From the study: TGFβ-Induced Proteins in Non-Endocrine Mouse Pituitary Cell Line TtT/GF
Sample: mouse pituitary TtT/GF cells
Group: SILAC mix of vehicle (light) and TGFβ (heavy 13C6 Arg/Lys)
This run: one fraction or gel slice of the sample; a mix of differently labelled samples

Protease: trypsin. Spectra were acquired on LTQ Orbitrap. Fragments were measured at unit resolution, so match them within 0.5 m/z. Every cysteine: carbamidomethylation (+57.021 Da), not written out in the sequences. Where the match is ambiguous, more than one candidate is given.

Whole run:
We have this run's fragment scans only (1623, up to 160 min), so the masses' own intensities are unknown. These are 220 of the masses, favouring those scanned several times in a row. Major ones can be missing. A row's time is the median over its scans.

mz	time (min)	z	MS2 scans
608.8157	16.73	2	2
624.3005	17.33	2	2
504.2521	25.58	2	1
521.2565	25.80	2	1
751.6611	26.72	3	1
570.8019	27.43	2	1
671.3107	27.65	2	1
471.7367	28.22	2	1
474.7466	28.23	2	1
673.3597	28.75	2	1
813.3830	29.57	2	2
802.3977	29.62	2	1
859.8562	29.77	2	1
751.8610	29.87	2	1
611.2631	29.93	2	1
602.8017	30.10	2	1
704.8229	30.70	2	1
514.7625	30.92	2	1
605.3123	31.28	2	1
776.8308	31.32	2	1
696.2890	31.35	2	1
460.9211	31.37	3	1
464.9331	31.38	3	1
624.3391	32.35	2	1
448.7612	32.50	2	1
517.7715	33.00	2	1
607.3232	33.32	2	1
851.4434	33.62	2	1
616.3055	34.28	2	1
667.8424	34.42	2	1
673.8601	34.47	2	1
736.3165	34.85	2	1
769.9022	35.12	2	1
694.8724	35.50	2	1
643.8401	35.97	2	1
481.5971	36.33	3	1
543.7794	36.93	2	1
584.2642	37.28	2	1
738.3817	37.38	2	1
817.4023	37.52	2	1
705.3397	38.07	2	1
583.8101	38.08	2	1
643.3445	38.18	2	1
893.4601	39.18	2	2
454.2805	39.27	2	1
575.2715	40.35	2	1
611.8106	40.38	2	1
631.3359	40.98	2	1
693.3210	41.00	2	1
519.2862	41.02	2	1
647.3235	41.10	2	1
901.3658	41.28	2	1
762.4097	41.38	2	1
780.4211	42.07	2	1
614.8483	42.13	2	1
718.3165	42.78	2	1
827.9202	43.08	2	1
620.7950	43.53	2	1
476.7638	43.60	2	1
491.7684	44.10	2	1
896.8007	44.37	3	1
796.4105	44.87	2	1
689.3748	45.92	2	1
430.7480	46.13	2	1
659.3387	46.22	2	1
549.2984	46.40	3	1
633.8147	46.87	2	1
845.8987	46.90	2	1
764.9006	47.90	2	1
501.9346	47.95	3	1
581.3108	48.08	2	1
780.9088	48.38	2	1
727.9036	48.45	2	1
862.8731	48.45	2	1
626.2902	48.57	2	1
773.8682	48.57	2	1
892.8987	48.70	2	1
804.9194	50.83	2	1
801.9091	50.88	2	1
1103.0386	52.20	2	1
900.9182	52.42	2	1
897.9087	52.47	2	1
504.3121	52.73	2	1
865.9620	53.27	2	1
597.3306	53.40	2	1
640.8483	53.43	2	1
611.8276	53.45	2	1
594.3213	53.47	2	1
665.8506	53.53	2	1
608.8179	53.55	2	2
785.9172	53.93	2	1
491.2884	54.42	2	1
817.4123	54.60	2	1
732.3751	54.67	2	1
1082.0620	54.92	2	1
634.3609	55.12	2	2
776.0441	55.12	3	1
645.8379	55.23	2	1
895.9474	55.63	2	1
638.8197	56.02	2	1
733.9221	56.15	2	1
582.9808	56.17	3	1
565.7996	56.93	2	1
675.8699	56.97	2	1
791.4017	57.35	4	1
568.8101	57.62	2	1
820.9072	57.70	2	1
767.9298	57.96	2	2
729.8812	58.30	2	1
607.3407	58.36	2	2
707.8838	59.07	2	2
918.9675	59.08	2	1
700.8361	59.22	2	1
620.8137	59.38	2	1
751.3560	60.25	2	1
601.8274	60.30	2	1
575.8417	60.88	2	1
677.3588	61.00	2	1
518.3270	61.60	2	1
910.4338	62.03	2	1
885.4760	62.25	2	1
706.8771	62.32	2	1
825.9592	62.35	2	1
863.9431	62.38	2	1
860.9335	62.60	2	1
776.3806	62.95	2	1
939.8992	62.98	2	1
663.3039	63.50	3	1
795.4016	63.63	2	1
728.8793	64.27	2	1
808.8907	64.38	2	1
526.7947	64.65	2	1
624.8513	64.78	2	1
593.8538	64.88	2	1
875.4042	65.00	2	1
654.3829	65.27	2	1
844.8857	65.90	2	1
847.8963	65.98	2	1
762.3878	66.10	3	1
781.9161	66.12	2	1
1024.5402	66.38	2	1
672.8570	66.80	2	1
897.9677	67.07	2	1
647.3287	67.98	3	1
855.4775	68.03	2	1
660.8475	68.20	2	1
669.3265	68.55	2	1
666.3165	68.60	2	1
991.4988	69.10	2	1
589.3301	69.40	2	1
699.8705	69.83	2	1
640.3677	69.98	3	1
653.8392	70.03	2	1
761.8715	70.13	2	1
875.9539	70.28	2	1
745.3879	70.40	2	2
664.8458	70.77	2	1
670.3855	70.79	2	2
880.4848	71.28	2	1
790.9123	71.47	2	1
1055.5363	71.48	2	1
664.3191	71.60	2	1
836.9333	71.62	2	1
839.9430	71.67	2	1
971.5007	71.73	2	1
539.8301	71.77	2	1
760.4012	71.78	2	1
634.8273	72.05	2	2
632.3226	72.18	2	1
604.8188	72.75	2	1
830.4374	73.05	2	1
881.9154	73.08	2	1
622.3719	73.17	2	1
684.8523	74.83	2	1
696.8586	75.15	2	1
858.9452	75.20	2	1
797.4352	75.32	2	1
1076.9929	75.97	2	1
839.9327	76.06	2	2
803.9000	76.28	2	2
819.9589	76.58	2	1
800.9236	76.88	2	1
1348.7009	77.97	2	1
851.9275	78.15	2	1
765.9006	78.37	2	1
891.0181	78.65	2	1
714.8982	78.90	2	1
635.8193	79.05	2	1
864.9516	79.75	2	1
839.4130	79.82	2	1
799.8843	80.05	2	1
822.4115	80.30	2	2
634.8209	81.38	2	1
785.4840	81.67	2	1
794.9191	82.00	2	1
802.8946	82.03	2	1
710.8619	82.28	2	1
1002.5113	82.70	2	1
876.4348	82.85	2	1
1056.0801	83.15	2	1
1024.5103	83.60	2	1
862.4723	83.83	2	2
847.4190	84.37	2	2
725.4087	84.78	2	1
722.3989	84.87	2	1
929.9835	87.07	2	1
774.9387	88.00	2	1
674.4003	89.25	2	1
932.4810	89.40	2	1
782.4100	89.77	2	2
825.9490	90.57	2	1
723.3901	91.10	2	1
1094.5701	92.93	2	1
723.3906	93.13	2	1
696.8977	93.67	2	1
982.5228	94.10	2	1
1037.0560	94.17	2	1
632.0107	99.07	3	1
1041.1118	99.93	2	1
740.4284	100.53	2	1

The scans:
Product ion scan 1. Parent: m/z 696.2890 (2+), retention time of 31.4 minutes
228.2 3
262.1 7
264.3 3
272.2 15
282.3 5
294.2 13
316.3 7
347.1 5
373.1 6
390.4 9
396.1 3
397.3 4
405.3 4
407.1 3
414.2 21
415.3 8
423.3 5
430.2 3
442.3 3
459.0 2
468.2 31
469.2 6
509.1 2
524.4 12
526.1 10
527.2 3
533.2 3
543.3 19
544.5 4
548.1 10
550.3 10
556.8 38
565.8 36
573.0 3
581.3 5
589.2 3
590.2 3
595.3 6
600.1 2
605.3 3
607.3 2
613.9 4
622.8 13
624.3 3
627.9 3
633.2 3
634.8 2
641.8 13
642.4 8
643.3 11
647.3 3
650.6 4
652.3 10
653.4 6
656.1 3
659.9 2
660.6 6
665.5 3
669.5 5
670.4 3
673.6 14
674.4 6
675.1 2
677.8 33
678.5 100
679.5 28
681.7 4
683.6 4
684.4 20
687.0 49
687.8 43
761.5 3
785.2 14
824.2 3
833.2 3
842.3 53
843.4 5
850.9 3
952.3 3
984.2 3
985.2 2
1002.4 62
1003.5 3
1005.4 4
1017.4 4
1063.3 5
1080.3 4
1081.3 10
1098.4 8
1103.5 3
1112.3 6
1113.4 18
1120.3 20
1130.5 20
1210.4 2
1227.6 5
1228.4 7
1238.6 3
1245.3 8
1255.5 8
Top candidate: FNQCGTCTEFK (prob. 0.99)
What each peak is: 294.2 -> y2+ +FK, 423.3 -> y3+ +E, 524.4 -> y4+ +T, 684.4 -> y5+ +C, 785.2 -> y6+ +T, 842.3 -> y7+ +G, 1002.4 -> y8+ +C, 1130.5 -> y9+ +Q, 565.8 -> y9++, 622.8 -> y10++ +N, 262.1 -> b2+ +FN, 390.4 -> b3+ +Q, 550.3 -> b4+ +C, 607.3 -> b5+ +G, 1098.4 -> b9+, 1245.3 -> b10+ +F, 405.3 -> y3-H2O+, 1113.4 -> y9-NH3+, 556.8 -> y9-H2O++, 373.1 -> b3-NH3+, 533.2 -> b4-NH3+, 589.2 -> b5-H2O+, 590.2 -> b5-NH3+, 952.3 -> b8-NH3+, 1080.3 -> b9-H2O+, 1081.3 -> b9-NH3+, 1228.4 -> b10-NH3+, 687.0 -> precursor-H2O++, 843.4 -> y7+ 13C, 1003.5 -> y8+ 13C

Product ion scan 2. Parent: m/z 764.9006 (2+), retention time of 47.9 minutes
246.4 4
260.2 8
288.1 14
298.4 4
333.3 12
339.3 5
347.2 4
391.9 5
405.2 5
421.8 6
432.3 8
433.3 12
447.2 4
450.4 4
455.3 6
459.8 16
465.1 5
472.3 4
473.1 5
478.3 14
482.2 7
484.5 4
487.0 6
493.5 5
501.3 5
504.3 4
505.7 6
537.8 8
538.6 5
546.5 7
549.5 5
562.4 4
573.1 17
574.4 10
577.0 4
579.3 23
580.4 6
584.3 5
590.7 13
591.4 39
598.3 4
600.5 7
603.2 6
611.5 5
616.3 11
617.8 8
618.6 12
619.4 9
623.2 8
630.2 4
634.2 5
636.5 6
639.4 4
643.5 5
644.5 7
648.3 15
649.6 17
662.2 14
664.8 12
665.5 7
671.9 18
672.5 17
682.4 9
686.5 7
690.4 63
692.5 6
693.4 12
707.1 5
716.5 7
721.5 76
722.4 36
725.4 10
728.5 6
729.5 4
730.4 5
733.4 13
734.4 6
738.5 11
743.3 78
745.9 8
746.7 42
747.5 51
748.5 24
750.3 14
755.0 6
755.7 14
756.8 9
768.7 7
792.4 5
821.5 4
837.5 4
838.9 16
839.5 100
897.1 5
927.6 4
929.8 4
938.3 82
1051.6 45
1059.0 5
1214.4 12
Top candidate: SGVAYIVAPSGSTADK(+6) (prob. 0.99)
What each peak is: 339.3 -> y3+ +ADK(+6), 584.3 -> y6+ +GST, 839.5 -> y9+ +APS, 1051.6 -> y11+ +IV, 721.5 -> y15++, 478.3 -> b5+, 591.4 -> b6+ +I, 690.4 -> b7+ +V, 821.5 -> y9-H2O+, 672.5 -> b7-H2O+, 927.6 -> b10-H2O+, 450.4 -> a5+

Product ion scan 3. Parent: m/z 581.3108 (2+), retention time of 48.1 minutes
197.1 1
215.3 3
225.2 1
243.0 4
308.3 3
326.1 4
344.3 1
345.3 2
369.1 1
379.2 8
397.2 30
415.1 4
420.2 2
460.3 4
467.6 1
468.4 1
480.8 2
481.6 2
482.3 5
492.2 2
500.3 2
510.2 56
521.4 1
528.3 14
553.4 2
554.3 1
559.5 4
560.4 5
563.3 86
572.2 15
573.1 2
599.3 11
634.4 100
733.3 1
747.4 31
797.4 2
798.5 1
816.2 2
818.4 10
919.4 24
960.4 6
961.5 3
Top candidate: EITALAPSTMK (prob. 0.99)
What each peak is: 379.2 -> y3+ +TMK, 563.3 -> y5+ +PS, 634.4 -> y6+ +A, 747.4 -> y7+ +L, 818.4 -> y8+ +A, 919.4 -> y9+ +T, 460.3 -> y9++, 243.0 -> b2+ +EI, 415.1 -> b4+ +TA, 528.3 -> b5+ +L, 599.3 -> b6+ +A, 326.1 -> b3-H2O+, 397.2 -> b4-H2O+, 510.2 -> b5-H2O+, 215.3 -> a2+, 500.3 -> a5+, 572.2 -> precursor-H2O++

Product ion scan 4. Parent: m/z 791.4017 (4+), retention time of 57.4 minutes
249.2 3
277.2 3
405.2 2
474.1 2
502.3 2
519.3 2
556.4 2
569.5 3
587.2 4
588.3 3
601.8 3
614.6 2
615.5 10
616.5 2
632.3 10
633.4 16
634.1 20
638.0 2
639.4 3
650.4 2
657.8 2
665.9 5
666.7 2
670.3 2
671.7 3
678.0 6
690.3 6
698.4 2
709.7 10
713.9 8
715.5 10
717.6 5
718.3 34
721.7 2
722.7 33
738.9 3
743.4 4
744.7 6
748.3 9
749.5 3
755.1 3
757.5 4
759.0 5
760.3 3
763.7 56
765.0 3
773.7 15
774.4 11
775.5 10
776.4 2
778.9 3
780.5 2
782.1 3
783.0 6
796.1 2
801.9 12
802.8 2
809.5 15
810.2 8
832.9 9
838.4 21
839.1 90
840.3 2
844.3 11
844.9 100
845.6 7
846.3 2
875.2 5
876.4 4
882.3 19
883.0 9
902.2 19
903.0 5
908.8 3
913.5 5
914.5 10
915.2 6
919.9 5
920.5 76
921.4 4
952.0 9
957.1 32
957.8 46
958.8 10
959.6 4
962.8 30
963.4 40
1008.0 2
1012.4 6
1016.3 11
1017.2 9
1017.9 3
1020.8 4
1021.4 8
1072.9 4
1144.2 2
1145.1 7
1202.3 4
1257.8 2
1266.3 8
Top candidate: IYQNIQDGSLDLNAAESGVQHK(+6)PSAPQGGR(+6) (prob. 0.99)
What each peak is: 844.9 -> y17++, 902.2 -> y18++ +N, 1016.3 -> y20++ +DL, 715.5 -> y21+++ +L, 763.7 -> y23+++ +GS, 1202.3 -> y24++ +D, 801.9 -> y24+++, 1266.3 -> y25++ +Q, 920.5 -> y27+++ +NI, 962.8 -> y28+++ +Q, 519.3 -> b4+, 632.3 -> b5+ +I, 760.3 -> b6+ +Q, 957.1 -> b27+++, 743.4 -> b6-NH3+, 249.2 -> a2+, 773.7 -> b14++ or y15++

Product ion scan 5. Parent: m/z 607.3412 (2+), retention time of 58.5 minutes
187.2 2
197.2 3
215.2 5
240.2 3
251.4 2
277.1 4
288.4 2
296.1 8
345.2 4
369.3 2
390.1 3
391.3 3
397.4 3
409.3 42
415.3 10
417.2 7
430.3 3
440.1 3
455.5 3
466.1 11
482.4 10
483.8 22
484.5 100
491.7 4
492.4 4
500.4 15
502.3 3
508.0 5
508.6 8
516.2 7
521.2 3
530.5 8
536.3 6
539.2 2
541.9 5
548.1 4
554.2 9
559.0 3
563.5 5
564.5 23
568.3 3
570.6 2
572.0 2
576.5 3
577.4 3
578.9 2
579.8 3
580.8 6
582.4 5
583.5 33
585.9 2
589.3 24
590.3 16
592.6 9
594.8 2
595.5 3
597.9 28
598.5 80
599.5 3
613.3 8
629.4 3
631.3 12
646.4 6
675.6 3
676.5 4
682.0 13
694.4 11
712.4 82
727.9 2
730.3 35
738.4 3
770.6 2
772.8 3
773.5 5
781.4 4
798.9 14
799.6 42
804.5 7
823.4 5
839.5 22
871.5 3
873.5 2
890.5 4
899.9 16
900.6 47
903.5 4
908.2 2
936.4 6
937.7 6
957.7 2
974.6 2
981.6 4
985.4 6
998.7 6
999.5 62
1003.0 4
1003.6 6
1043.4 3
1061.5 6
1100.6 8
Top candidate: ITVTSEVPFSK(+6) (prob. 0.99)
What each peak is: 240.2 -> y2+ +SK(+6), 484.5 -> y4+ +PF, 583.5 -> y5+ +V, 712.4 -> y6+ +E, 799.6 -> y7+ +S, 900.6 -> y8+ +T, 999.5 -> y9+ +V, 500.4 -> y9++, 1100.6 -> y10+ +T, 215.2 -> b2+ +IT, 415.3 -> b4+ +VT, 502.3 -> b5+ +S, 631.3 -> b6+ +E, 730.3 -> b7+ +V, 974.6 -> b9+ +PF, 1061.5 -> b10+ +S, 369.3 -> y3-H2O+, 466.1 -> y4-H2O+, 694.4 -> y6-H2O+, 781.4 -> y7-H2O+, 981.6 -> y9-H2O+, 197.2 -> b2-H2O+, 397.4 -> b4-H2O+, 613.3 -> b6-H2O+, 187.2 -> a2+, 598.5 -> precursor-H2O++

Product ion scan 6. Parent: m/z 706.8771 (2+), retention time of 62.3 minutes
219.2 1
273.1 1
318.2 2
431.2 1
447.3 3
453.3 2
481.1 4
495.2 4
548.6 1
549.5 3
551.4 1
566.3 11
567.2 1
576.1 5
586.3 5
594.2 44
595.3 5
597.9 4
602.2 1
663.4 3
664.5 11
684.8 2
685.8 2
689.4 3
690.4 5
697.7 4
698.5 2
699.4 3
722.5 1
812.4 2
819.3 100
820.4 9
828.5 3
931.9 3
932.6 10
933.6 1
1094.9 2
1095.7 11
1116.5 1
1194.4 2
Top candidate: FAVYLPPQAESGK(+6) (prob. 0.99)
What each peak is: 819.3 -> y8+, 932.6 -> y9+ +L, 1095.7 -> y10+ +Y, 597.9 -> y11++ +V, 481.1 -> b4+, 594.2 -> b5+ +L, 1116.5 -> b10+, 576.1 -> b5-H2O+, 566.3 -> a5+, 663.4 -> a6+, 697.7 -> precursor-H2O++, 595.3 -> b5+ 13C, 820.4 -> y8+ 13C, 933.6 -> y9+ 13C

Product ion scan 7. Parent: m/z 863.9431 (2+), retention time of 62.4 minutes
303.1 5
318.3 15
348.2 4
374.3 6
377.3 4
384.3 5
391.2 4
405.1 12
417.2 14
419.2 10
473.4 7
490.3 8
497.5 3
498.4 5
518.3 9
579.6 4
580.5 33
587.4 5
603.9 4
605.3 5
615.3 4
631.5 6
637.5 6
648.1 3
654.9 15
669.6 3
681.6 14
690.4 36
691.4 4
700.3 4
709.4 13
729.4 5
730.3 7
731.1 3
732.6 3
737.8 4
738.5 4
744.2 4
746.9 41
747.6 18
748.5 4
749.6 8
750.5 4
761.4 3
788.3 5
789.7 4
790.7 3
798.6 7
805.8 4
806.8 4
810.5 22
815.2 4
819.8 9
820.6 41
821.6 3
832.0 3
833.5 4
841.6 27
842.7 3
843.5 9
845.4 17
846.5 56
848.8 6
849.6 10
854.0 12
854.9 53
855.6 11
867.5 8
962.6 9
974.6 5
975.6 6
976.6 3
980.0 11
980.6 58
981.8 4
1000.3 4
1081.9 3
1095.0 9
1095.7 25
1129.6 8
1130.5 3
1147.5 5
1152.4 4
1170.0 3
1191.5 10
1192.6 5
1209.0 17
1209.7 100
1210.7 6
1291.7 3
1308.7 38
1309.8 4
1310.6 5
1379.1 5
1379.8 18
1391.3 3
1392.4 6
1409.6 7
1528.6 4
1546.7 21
Top candidate: YAIAVNDLGTEYVHR(+6) (prob. 0.99)
What each peak is: 318.3 -> y2+ +HR(+6), 417.2 -> y3+ +V, 580.5 -> y4+ +Y, 709.4 -> y5+ +E, 810.5 -> y6+ +T, 867.5 -> y7+ +G, 980.6 -> y8+ +L, 1095.7 -> y9+ +D, 1209.7 -> y10+ +N, 1308.7 -> y11+ +V, 654.9 -> y11++, 1379.8 -> y12+ +A, 690.4 -> y12++, 746.9 -> y13++ +I, 348.2 -> b3+ +YAI, 419.2 -> b4+ +A, 518.3 -> b5+ +V, 849.6 -> y7-H2O+, 962.6 -> y8-H2O+, 1291.7 -> y11-NH3+, 681.6 -> y12-H2O++, 729.4 -> b7-H2O+, 843.5 -> b8-NH3+, 1129.6 -> b11-H2O+, 490.3 -> a5+, 854.9 -> precursor-H2O++, 981.8 -> y8+ 13C, 1130.5 -> b11-H2O+ 13C, 1210.7 -> y10+ 13C, 1309.8 -> y11+ 13C

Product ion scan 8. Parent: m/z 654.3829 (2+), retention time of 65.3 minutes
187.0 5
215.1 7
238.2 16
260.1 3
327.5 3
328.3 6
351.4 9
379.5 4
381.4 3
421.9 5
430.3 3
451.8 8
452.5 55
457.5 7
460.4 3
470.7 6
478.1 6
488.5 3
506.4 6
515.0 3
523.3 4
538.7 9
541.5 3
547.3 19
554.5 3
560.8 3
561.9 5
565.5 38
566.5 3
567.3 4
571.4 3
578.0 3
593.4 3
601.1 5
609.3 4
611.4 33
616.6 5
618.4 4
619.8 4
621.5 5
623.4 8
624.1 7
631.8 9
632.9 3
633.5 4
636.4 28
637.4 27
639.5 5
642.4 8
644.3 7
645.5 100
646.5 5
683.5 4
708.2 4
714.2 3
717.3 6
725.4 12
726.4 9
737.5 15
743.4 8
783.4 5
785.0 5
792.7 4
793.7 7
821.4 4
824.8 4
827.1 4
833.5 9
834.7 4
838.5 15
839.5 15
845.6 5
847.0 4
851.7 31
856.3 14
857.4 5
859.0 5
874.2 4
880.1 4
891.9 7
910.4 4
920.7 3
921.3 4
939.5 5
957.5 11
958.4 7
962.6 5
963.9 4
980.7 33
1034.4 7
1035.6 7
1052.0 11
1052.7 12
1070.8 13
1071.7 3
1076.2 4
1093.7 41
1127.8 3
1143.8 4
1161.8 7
Top candidate: TLLENTAITIGR(+6) (prob. 0.99)
What each peak is: 238.2 -> y2+ +GR(+6), 351.4 -> y3+ +I, 452.5 -> y4+ +T, 565.5 -> y5+ +I, 636.4 -> y6+ +A, 737.5 -> y7+ +T, 851.7 -> y8+ +N, 980.7 -> y9+ +E, 1093.7 -> y10+ +L, 328.3 -> b3+ +TLL, 457.5 -> b4+ +E, 571.4 -> b5+ +N, 743.4 -> b7+ +TA, 957.5 -> b9+ +IT, 1070.8 -> b10+ +I, 1127.8 -> b11+ +G, 618.4 -> y6-H2O+, 833.5 -> y8-H2O+, 962.6 -> y9-H2O+, 538.7 -> y10-H2O++, 725.4 -> b7-H2O+, 838.5 -> b8-H2O+, 839.5 -> b8-NH3+, 1052.7 -> b10-H2O+, 547.3 -> y10++ or y5-H2O+, 645.5 -> precursor-H2O++, 566.5 -> y5+ 13C, 958.4 -> b9+ 13C, 1071.7 -> b10+ 13C

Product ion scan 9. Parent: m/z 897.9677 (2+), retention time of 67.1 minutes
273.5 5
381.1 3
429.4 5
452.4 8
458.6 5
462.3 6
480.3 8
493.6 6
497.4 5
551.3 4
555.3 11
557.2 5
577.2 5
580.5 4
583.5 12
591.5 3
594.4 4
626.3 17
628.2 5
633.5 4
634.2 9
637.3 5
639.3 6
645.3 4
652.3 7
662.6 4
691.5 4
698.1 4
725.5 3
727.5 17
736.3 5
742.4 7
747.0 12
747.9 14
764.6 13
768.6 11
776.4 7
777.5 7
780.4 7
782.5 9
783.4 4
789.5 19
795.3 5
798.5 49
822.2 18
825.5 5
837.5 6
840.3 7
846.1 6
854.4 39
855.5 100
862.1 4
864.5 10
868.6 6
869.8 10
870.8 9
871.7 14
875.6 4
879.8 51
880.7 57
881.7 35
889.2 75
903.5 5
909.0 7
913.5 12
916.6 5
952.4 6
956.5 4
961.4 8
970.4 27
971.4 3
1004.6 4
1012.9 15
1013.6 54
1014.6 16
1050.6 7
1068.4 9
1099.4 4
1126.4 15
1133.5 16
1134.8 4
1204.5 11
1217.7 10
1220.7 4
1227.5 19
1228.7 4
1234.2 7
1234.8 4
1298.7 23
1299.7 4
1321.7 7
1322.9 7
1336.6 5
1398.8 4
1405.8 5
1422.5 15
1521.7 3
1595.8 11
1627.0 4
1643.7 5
Top candidate: QAPSIATIGSTCDLNLK(+6) (prob. 0.99)
What each peak is: 768.6 -> y6+, 956.5 -> y8+ +ST, 1013.6 -> y9+ +G, 1126.4 -> y10+ +I, 1227.5 -> y11+ +T, 1298.7 -> y12+ +A, 1595.8 -> y15+ +PSI, 798.5 -> y15++, 497.4 -> b5+, 782.5 -> b8+ +ATI, 789.5 -> y15-H2O++, 480.3 -> b5-NH3+, 551.3 -> b6-NH3+, 652.3 -> b7-NH3+, 764.6 -> b8-H2O+, 889.2 -> precursor-H2O++, 783.4 -> b8+ 13C, 1014.6 -> y9+ 13C, 1299.7 -> y12+ 13C

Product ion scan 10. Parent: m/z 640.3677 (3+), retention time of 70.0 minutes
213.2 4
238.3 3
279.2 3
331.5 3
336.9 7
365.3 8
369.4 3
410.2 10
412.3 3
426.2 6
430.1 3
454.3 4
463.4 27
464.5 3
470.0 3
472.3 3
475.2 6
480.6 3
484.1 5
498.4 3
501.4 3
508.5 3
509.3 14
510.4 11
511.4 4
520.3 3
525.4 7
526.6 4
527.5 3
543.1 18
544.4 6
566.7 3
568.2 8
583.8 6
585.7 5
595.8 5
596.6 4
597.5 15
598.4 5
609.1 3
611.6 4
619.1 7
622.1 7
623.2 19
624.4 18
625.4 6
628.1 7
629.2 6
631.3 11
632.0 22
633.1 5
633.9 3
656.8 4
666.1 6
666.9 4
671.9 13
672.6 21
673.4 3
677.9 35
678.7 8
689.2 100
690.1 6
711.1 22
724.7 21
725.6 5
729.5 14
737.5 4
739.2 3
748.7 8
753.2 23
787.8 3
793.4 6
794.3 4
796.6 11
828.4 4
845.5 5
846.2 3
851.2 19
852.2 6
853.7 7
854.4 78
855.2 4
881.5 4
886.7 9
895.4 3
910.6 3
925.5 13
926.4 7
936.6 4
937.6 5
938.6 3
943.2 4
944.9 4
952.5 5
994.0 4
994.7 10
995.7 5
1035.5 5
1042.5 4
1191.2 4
Top candidate: VLDSGAPIKIPVGPETLGR (prob. 0.99)
What each peak is: 729.5 -> y7+, 365.3 -> y7++, 828.4 -> y8+ +V, 925.5 -> y9+ +P, 463.4 -> y9++, 689.2 -> y13++, 724.7 -> y14++ +A, 796.6 -> y16++ +SG, 854.4 -> y17++ +D, 213.2 -> b2+ +VL, 472.3 -> b5+ +DSG, 543.1 -> b6+ +A, 881.5 -> b9+ +PIK, 994.7 -> b10+ +I, 624.4 -> b13++ +PVG, 672.6 -> y6+ or b14++, 753.2 -> y15++ or b8+, 926.4 -> y9+ 13C, 995.7 -> b10+ 13C

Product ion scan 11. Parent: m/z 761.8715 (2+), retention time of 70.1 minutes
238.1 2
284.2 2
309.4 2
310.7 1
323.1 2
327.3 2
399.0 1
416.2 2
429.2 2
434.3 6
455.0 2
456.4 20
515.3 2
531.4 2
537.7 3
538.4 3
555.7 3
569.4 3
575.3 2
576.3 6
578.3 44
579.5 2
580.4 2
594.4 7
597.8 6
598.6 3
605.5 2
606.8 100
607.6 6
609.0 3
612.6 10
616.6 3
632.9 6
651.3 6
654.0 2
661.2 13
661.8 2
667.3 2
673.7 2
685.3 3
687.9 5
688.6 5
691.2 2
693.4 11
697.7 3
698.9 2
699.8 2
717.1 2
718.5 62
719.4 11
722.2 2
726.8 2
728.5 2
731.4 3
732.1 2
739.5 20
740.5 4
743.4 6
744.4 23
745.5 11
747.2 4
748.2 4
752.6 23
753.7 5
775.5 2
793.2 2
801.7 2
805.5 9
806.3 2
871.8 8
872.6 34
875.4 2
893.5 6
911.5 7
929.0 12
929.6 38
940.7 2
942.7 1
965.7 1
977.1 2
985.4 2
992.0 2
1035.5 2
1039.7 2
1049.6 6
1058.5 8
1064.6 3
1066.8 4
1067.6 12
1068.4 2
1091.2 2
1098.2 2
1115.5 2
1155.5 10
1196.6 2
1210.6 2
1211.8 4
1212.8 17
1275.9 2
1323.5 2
Top candidate: FYGPEGPYGVFAGR(+6) (prob. 0.99)
What each peak is: 309.4 -> y3+ +AGR(+6), 456.4 -> y4+ +F, 612.6 -> y6+ +GV, 872.6 -> y8+ +PY, 929.6 -> y9+ +G, 578.3 -> y11++ +PE, 1212.8 -> y12+ +G, 606.8 -> y12++, 688.6 -> y13++ +Y, 594.4 -> b5+, 651.3 -> b6+ +G, 911.5 -> b8+ +PY, 1067.6 -> b10+ +GV, 538.4 -> y5-NH3+, 576.3 -> b5-H2O+, 893.5 -> b8-H2O+, 1049.6 -> b10-H2O+, 1068.4 -> b10+ 13C

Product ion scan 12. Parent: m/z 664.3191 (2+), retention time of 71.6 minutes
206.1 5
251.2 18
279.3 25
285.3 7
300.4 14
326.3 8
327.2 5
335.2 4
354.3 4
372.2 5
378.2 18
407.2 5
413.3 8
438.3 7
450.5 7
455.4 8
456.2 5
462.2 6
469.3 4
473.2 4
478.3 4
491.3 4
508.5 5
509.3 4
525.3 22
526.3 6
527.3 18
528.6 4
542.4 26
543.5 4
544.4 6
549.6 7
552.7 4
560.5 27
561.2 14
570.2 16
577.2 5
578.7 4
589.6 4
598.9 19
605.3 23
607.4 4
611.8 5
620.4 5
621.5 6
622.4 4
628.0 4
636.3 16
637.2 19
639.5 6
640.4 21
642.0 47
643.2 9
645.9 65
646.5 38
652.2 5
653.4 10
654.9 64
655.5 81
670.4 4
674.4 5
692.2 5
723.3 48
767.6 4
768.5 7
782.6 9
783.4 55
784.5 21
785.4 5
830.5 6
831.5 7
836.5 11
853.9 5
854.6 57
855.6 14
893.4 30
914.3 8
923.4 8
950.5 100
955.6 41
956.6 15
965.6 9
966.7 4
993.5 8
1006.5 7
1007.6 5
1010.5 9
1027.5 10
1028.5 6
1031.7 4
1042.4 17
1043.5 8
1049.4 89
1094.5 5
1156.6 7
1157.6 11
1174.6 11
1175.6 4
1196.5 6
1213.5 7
Top candidate: MFVGGLSWDTSK (prob. 0.99)
What each peak is: 335.2 -> y3+ +TSK, 636.3 -> y5+ +WD, 723.3 -> y6+ +S, 836.5 -> y7+ +L, 893.4 -> y8+ +G, 950.5 -> y9+ +G, 1049.4 -> y10+ +V, 525.3 -> y10++, 1196.5 -> y11+ +F, 598.9 -> y11++, 279.3 -> b2+ +MF, 378.2 -> b3+ +V, 605.3 -> b6+ +GGL, 993.5 -> b9+ +SWD, 1094.5 -> b10+ +T, 674.4 -> b7-H2O+, 251.2 -> a2+, 407.2 -> a4+, 655.5 -> precursor-H2O++

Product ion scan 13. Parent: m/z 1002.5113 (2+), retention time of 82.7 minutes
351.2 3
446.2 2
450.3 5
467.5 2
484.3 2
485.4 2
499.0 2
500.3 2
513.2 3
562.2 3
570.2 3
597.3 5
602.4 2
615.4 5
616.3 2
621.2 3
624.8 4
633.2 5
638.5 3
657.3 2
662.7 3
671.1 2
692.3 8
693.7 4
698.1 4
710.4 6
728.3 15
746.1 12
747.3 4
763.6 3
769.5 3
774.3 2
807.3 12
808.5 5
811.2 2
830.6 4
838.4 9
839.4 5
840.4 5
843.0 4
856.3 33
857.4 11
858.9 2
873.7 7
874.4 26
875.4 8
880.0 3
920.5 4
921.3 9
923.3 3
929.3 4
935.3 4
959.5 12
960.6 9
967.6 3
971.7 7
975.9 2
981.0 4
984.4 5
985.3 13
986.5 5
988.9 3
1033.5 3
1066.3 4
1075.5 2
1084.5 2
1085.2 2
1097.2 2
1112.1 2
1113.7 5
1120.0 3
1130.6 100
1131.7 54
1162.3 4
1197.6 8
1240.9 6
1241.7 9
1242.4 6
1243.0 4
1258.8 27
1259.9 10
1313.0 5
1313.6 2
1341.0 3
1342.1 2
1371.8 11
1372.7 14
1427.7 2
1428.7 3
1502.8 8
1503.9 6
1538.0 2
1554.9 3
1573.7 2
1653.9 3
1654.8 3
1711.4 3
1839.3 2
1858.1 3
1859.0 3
Top candidate: AGGSASAMLQPLLDNQVGFK (prob. 0.99)
What each peak is: 351.2 -> y3+ +GFK, 450.3 -> y4+ +V, 692.3 -> y6+ +NQ, 807.3 -> y7+ +D, 920.5 -> y8+ +L, 1033.5 -> y9+ +L, 1130.6 -> y10+ +P, 1258.8 -> y11+ +Q, 1371.8 -> y12+ +L, 1502.8 -> y13+ +M, 1573.7 -> y14+ +A, 633.2 -> b8+, 746.1 -> b9+ +L, 874.4 -> b10+ +Q, 1084.5 -> b12+ +PL, 1197.6 -> b13+ +L, 1554.9 -> b16+ +DNQ, 1653.9 -> b17+ +V, 1241.7 -> y11-NH3+, 484.3 -> b7-H2O+, 728.3 -> b9-H2O+, 856.3 -> b10-H2O+, 747.3 -> b9+ 13C, 808.5 -> y7+ 13C, 857.4 -> b10-H2O+ 13C, 875.4 -> b10+ 13C, 1131.7 -> y10+ 13C, 1259.9 -> y11+ 13C, 1503.9 -> y13+ 13C, 1654.8 -> b17+ 13C

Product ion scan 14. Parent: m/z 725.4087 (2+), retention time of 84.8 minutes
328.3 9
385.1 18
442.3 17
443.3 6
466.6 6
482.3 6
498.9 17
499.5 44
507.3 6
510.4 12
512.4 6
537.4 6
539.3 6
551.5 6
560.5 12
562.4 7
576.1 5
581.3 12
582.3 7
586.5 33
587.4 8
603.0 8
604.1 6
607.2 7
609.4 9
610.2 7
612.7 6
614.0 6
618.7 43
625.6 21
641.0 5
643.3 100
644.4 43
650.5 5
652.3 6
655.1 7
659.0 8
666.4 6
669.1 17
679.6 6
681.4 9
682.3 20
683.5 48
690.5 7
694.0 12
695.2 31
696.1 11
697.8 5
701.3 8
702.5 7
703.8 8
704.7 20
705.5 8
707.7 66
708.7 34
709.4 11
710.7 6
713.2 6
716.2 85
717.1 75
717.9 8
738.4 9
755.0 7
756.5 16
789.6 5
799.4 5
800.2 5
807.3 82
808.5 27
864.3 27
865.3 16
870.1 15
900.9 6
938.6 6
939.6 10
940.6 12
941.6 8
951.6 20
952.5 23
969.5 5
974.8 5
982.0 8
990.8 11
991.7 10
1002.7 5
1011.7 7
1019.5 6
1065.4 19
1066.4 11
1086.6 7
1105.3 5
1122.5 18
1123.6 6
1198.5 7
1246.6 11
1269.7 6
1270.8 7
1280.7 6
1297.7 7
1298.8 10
Top candidate: DVPVVAILGSGGGFR(+6) (prob. 0.99)
What each peak is: 328.3 -> y2+ +FR(+6), 385.1 -> y3+ +G, 442.3 -> y4+ +G, 586.5 -> y6+ +SG, 643.3 -> y7+ +G, 756.5 -> y8+ +L, 940.6 -> y10+ +AI, 618.7 -> y13++ +PVV, 510.4 -> b5+, 581.3 -> b6+ +A, 807.3 -> b8+ +IL, 864.3 -> b9+ +G, 951.6 -> b10+ +S, 1065.4 -> b12+ +GG, 1122.5 -> b13+ +G, 1269.7 -> b14+ +F, 738.4 -> y8-H2O+, 666.4 -> a7+, 716.2 -> precursor-H2O++, 443.3 -> y4+ 13C, 587.4 -> y6+ 13C, 644.4 -> y7+ 13C, 808.5 -> b8+ 13C, 865.3 -> b9+ 13C, 941.6 -> y10+ 13C, 1066.4 -> b12+ 13C, 1123.6 -> b13+ 13C

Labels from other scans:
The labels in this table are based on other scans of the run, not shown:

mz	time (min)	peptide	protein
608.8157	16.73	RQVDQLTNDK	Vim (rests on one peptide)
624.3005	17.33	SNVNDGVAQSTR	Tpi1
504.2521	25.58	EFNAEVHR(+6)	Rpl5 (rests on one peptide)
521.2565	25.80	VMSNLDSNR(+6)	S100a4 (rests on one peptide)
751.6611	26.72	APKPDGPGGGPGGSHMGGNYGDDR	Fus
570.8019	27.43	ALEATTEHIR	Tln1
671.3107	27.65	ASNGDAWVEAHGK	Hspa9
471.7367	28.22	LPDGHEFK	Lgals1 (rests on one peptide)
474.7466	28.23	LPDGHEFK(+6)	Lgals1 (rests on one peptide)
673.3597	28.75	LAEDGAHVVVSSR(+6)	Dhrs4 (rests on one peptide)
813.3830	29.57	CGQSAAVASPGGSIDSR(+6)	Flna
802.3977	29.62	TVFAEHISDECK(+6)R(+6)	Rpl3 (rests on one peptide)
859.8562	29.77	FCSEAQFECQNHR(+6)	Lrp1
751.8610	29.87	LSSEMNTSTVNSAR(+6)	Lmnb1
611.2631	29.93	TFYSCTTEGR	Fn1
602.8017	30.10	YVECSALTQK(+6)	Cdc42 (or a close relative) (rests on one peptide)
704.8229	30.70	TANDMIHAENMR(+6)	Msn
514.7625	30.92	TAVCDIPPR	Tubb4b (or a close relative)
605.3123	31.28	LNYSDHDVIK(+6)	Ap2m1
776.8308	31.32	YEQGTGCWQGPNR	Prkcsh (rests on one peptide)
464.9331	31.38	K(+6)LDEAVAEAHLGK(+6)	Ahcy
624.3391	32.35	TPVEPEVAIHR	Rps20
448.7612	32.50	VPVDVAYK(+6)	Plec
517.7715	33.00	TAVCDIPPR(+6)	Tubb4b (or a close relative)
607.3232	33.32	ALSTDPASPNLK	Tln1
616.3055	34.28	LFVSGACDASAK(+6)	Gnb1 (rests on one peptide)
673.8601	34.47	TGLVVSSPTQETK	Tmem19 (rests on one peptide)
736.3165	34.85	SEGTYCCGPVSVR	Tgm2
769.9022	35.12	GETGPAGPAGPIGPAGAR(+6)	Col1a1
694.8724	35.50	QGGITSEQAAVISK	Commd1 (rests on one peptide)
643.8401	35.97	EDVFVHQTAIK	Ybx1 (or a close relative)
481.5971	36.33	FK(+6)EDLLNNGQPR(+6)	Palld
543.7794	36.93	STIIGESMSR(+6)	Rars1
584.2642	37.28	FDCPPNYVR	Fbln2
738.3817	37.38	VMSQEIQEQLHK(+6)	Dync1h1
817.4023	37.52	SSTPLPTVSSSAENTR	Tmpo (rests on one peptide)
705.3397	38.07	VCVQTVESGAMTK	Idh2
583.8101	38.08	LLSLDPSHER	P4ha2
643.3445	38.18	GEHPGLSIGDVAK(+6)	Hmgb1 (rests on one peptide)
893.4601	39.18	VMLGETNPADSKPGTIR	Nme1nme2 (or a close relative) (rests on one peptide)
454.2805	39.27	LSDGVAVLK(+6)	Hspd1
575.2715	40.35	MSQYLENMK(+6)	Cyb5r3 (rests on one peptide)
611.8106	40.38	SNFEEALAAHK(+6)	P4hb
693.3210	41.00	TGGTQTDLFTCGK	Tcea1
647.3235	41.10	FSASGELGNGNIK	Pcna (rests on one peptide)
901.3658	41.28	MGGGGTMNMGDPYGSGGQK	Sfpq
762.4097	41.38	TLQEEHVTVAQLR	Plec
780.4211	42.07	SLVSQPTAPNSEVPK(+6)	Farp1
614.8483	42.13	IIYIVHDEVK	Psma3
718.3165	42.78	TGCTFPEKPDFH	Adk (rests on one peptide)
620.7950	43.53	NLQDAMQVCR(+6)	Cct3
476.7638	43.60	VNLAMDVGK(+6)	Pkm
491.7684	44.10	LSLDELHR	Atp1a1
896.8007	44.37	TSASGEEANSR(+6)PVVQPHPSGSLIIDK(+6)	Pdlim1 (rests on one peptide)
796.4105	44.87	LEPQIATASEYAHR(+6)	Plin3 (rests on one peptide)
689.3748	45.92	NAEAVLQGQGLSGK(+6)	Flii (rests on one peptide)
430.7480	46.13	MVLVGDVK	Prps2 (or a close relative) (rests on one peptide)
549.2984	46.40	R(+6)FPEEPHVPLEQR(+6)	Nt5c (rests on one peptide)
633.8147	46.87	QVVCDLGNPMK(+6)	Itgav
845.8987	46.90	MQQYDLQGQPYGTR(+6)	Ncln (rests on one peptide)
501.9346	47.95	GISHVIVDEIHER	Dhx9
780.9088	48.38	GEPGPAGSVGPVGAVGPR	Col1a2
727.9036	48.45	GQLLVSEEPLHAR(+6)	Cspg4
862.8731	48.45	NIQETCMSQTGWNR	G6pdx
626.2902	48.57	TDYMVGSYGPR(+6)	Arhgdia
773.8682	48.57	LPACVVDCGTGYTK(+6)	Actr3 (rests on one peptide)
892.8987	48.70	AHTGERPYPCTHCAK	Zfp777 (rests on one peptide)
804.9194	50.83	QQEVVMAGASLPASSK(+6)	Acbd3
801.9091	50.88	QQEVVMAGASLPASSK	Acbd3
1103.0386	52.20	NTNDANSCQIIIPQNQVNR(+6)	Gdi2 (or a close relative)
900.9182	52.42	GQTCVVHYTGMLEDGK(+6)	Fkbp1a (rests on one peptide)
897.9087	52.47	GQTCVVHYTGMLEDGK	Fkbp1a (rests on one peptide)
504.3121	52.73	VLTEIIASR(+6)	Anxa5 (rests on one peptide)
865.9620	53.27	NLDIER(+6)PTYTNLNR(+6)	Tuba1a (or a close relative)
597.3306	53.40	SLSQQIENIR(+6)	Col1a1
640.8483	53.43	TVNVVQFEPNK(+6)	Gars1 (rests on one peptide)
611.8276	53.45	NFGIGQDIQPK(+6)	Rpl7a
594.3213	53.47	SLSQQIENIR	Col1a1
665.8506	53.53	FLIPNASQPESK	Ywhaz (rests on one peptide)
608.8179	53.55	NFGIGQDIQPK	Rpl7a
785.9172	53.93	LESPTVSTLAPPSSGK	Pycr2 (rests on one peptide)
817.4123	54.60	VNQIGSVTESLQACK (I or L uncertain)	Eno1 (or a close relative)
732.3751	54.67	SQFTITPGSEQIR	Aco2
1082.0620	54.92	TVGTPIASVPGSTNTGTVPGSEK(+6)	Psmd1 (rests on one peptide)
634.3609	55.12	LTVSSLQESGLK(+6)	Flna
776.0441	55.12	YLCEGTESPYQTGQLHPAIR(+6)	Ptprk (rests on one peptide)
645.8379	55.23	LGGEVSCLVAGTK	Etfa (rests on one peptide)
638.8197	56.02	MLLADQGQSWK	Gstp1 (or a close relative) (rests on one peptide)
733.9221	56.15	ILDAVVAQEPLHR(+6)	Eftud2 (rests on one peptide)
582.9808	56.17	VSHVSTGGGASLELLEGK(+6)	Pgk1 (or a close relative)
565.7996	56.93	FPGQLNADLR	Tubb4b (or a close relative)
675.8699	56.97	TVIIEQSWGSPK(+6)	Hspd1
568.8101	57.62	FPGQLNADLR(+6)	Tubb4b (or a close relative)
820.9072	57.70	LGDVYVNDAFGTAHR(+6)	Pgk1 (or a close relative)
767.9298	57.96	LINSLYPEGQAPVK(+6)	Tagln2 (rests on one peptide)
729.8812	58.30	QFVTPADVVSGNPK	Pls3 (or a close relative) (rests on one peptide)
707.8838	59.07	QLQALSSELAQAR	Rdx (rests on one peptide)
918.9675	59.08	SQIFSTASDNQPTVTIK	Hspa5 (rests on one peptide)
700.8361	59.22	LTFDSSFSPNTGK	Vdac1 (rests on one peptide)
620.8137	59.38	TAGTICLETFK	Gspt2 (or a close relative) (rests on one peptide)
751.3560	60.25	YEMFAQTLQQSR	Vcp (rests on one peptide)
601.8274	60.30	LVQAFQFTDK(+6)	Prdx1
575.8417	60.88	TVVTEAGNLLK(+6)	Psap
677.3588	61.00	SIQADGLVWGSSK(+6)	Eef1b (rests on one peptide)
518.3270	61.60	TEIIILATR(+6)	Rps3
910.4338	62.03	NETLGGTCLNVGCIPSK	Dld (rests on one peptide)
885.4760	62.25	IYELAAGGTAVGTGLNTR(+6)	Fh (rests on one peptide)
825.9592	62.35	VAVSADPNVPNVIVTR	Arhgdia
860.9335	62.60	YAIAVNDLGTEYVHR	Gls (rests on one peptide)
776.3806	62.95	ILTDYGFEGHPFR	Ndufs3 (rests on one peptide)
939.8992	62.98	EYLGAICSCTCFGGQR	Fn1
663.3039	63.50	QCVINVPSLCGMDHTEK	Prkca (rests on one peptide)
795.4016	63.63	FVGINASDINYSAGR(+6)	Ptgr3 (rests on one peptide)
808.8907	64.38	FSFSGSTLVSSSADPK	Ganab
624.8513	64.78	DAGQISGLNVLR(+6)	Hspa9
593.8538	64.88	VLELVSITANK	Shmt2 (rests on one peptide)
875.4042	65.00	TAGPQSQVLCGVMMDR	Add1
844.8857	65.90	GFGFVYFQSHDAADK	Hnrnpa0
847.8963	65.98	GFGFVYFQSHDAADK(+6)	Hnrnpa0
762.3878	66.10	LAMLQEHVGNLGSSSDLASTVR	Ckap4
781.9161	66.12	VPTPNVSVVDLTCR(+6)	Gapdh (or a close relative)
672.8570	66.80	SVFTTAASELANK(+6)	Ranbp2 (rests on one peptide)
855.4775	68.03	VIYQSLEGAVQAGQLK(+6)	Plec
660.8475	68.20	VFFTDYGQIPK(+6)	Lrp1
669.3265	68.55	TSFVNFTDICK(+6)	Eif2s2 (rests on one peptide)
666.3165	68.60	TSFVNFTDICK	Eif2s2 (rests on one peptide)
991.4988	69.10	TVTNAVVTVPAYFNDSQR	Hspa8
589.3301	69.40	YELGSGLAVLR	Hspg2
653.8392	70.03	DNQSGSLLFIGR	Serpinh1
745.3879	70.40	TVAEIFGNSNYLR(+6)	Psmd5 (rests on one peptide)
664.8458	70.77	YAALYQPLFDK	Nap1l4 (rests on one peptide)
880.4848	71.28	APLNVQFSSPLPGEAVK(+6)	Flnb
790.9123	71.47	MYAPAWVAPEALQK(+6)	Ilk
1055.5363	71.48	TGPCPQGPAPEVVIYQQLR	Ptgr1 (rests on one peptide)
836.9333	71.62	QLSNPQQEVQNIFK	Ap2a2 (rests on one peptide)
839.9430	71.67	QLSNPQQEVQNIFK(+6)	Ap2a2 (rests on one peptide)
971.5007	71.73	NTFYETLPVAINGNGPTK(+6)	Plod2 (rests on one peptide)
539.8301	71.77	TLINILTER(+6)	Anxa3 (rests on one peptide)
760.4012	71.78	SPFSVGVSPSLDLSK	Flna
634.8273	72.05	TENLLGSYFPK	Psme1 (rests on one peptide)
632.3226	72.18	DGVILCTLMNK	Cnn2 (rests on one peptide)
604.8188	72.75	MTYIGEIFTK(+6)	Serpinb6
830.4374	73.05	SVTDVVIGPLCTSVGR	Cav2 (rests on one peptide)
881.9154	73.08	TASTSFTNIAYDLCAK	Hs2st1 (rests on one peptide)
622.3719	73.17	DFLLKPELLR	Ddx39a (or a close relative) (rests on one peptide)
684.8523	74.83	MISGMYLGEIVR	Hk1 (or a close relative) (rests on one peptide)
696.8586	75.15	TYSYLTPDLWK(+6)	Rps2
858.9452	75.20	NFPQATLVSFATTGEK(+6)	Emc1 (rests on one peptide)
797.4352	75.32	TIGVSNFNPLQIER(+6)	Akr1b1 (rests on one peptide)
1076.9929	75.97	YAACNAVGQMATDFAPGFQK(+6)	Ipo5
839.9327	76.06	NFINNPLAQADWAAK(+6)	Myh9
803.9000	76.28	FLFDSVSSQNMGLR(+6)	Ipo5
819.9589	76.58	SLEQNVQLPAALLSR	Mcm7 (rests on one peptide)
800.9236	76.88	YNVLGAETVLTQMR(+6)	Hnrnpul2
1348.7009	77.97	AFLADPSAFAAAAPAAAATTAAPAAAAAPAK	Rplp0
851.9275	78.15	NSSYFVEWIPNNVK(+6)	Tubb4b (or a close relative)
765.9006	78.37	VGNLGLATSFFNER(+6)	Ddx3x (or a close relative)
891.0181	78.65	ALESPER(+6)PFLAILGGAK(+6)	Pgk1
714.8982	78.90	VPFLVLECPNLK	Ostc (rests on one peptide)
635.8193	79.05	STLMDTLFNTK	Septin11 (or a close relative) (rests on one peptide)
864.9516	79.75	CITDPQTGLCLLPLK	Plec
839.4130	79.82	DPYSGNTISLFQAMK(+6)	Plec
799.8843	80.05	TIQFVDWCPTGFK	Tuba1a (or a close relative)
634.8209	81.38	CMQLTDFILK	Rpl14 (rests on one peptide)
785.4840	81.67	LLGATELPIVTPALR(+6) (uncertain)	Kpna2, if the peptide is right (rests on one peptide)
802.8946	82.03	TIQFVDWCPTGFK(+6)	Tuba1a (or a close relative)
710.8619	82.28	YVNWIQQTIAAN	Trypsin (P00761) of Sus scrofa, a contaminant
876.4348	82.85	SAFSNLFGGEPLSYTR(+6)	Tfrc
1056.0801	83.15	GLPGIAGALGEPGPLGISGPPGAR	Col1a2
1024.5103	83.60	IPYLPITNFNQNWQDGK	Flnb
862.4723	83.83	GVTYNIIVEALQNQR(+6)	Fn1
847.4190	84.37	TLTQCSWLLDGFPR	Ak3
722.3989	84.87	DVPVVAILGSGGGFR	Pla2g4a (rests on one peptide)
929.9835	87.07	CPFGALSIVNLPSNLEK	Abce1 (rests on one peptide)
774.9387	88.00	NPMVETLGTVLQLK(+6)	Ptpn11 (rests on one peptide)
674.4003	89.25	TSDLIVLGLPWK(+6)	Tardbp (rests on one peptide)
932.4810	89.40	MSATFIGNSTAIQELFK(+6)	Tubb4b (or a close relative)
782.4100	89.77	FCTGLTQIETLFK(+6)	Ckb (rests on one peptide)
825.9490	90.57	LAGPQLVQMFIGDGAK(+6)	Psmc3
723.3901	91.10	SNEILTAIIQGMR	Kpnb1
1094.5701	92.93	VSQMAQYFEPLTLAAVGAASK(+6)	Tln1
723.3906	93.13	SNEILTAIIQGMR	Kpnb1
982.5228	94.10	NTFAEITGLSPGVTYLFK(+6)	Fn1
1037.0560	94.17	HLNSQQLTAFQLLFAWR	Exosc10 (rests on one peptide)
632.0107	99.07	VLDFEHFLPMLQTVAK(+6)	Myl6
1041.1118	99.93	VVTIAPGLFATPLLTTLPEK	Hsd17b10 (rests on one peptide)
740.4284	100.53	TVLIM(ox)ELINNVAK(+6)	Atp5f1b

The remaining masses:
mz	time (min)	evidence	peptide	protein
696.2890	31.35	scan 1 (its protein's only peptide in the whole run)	FNQCGTCTEFK	Ctsz (rests on one peptide)
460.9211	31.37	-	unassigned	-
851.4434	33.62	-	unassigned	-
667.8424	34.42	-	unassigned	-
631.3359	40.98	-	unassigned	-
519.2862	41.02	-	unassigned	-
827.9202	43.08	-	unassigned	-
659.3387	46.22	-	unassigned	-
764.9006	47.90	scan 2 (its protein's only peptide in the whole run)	SGVAYIVAPSGSTADK(+6)	Atic (rests on one peptide)
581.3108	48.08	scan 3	EITALAPSTMK	Actg1 (or a close relative)
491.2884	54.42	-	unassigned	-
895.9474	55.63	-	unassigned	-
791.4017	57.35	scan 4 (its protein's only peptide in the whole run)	IYQNIQDGSLDLNAAESGVQHK(+6)PSAPQGGR(+6)	Rab14 (rests on one peptide)
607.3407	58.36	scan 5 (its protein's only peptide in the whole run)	ITVTSEVPFSK(+6)	Rpl22 (rests on one peptide)
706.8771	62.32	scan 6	FAVYLPPQAESGK(+6)	Esd
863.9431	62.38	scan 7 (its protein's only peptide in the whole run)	YAIAVNDLGTEYVHR(+6)	Gls (rests on one peptide)
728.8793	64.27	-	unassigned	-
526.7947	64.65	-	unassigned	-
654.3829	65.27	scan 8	TLLENTAITIGR(+6)	Tnpo1 (or a close relative)
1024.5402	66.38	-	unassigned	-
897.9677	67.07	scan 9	QAPSIATIGSTCDLNLK(+6)	Flnc
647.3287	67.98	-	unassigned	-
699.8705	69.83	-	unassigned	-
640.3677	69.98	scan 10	VLDSGAPIKIPVGPETLGR	Atp5f1b
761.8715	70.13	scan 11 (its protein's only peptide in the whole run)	FYGPEGPYGVFAGR(+6)	Pgrmc1 (rests on one peptide)
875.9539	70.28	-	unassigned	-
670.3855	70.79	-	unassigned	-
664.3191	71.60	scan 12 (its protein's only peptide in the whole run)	MFVGGLSWDTSK	Hnrnpab (rests on one peptide)
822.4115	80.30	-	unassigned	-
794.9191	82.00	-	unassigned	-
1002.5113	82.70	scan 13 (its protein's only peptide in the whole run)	AGGSASAMLQPLLDNQVGFK	Psmb1 (rests on one peptide)
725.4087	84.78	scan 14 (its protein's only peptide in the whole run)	DVPVVAILGSGGGFR(+6)	Pla2g4a (rests on one peptide)
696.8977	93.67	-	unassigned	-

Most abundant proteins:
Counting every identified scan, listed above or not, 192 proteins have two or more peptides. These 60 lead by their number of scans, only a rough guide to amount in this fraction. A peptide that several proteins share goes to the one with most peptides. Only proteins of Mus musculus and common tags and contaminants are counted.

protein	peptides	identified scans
Histone H4 (H4c1, P62806)	2	49
Plectin (Plec, Q9QXS1)	26	37
Filamin-A (Flna, Q8BTM8)	13	22
Fibronectin (Fn1, P11276)	11	18
Tubulin beta-4B chain (Tubb4b, P68372)	7	18
ATP synthase F(1) complex catalytic subunit beta, mitochondrial (Atp5f1b, P56480)	6	17
Filamin-B (Flnb, Q80X90)	10	16
Talin-1 (Tln1, P26039)	9	15
Collagen alpha-2(I) chain (Col1a2, Q01149)	7	14
Vinculin (Vcl, Q64727)	9	12
AHNAK nucleoprotein (Ahnak, E9Q616)	10	11
Collagen alpha-1(I) chain (Col1a1, P11087)	8	11
Tubulin alpha-1A chain (Tuba1a, P68369) (or a close relative)	6	11
Heat shock protein HSP 90-beta (Hsp90ab1, P11499)	3	11
Stress-70 protein, mitochondrial (Hspa9, P38647)	6	10
Phosphoglycerate kinase 1 (Pgk1, P09411)	5	10
Elongation factor 2 (Eef2, P58252)	5	9
Cytoplasmic dynein 1 heavy chain 1 (Dync1h1, Q9JHU4)	6	8
Chondroitin sulfate proteoglycan 4 (Cspg4, Q8VHY0)	6	8
Prolow-density lipoprotein receptor-related protein 1 (Lrp1, Q91ZX7)	5	8
Moesin (Msn, P26041)	5	8
Clathrin heavy chain 1 (Cltc, Q68FD5)	5	8
Myosin-9 (Myh9, Q8VDD5)	5	8
Importin-5 (Ipo5, Q8BKC5)	4	8
Prelamin-A/C (Lmna, P48678)	4	8
ATP-dependent RNA helicase A (Dhx9, O70133)	4	8
Small ribosomal subunit protein uS10 (Rps20, P60867)	3	8
Triosephosphate isomerase (Tpi1, P17751)	3	8
Heterogeneous nuclear ribonucleoprotein M (Hnrnpm, Q9D0E1)	6	7
Elongation factor 1-delta (Eef1d, P57776)	5	7
Importin subunit beta-1 (Kpnb1, P70168)	4	7
Protein disulfide-isomerase (P4hb, P09103)	2	7
Endoplasmin (Hsp90b1, P08113)	5	6
L-lactate dehydrogenase A chain (Ldha, P06151)	4	6
Heat shock 70 kDa protein 4 (Hspa4, Q61316)	4	6
RNA-binding protein FUS (Fus, P56959)	2	6
Transmembrane 9 superfamily member 2 (Tm9sf2, P58021)	2	6
Fibulin-2 (Fbln2, P37889)	4	5
Serpin B6 (Serpinb6, Q60854)	4	5
Alpha-actinin-4 (Actn4, P57780) (or a close relative)	4	5
Spectrin alpha chain, non-erythrocytic 1 (Sptan1, P16546)	4	5
Large ribosomal subunit protein uL4 (Rpl4, Q9D8E6)	3	5
Large ribosomal subunit protein eL8 (Rpl7a, P12970)	3	5
Arginine--tRNA ligase, cytoplasmic (Rars1, Q9D0I9)	3	5
Peroxiredoxin-1 (Prdx1, P35700)	3	5
Ubiquilin-2 (Ubqln2, Q9QZM0)	3	5
General vesicular transport factor p115 (Uso1, Q9Z1Z0)	3	5
ATP-dependent RNA helicase DDX3X (Ddx3x, Q62167) (or a close relative)	3	5
Protein NDRG1 (Ndrg1, Q62433)	3	5
GTP:AMP phosphotransferase AK3, mitochondrial (Ak3, Q9WTP7)	2	5
Alpha-enolase (Eno1, P17182)	2	5
Small ribosomal subunit protein uS5 (Rps2, P25444)	2	5
T-complex protein 1 subunit gamma (Cct3, P80318)	4	4
Macrophage-capping protein (Capg, P24452)	3	4
S-formylglutathione hydrolase (Esd, Q9R0P3)	3	4
Serine/arginine repetitive matrix protein 2 (Srrm2, Q8BTI8)	3	4
Transportin-1 (Tnpo1, Q8BFY9)	3	4
Myosin light polypeptide 6 (Myl6, Q60605)	3	4
T-complex protein 1 subunit eta (Cct7, P80313)	3	4
Small ribosomal subunit protein uS3 (Rps3, P62908)	3	4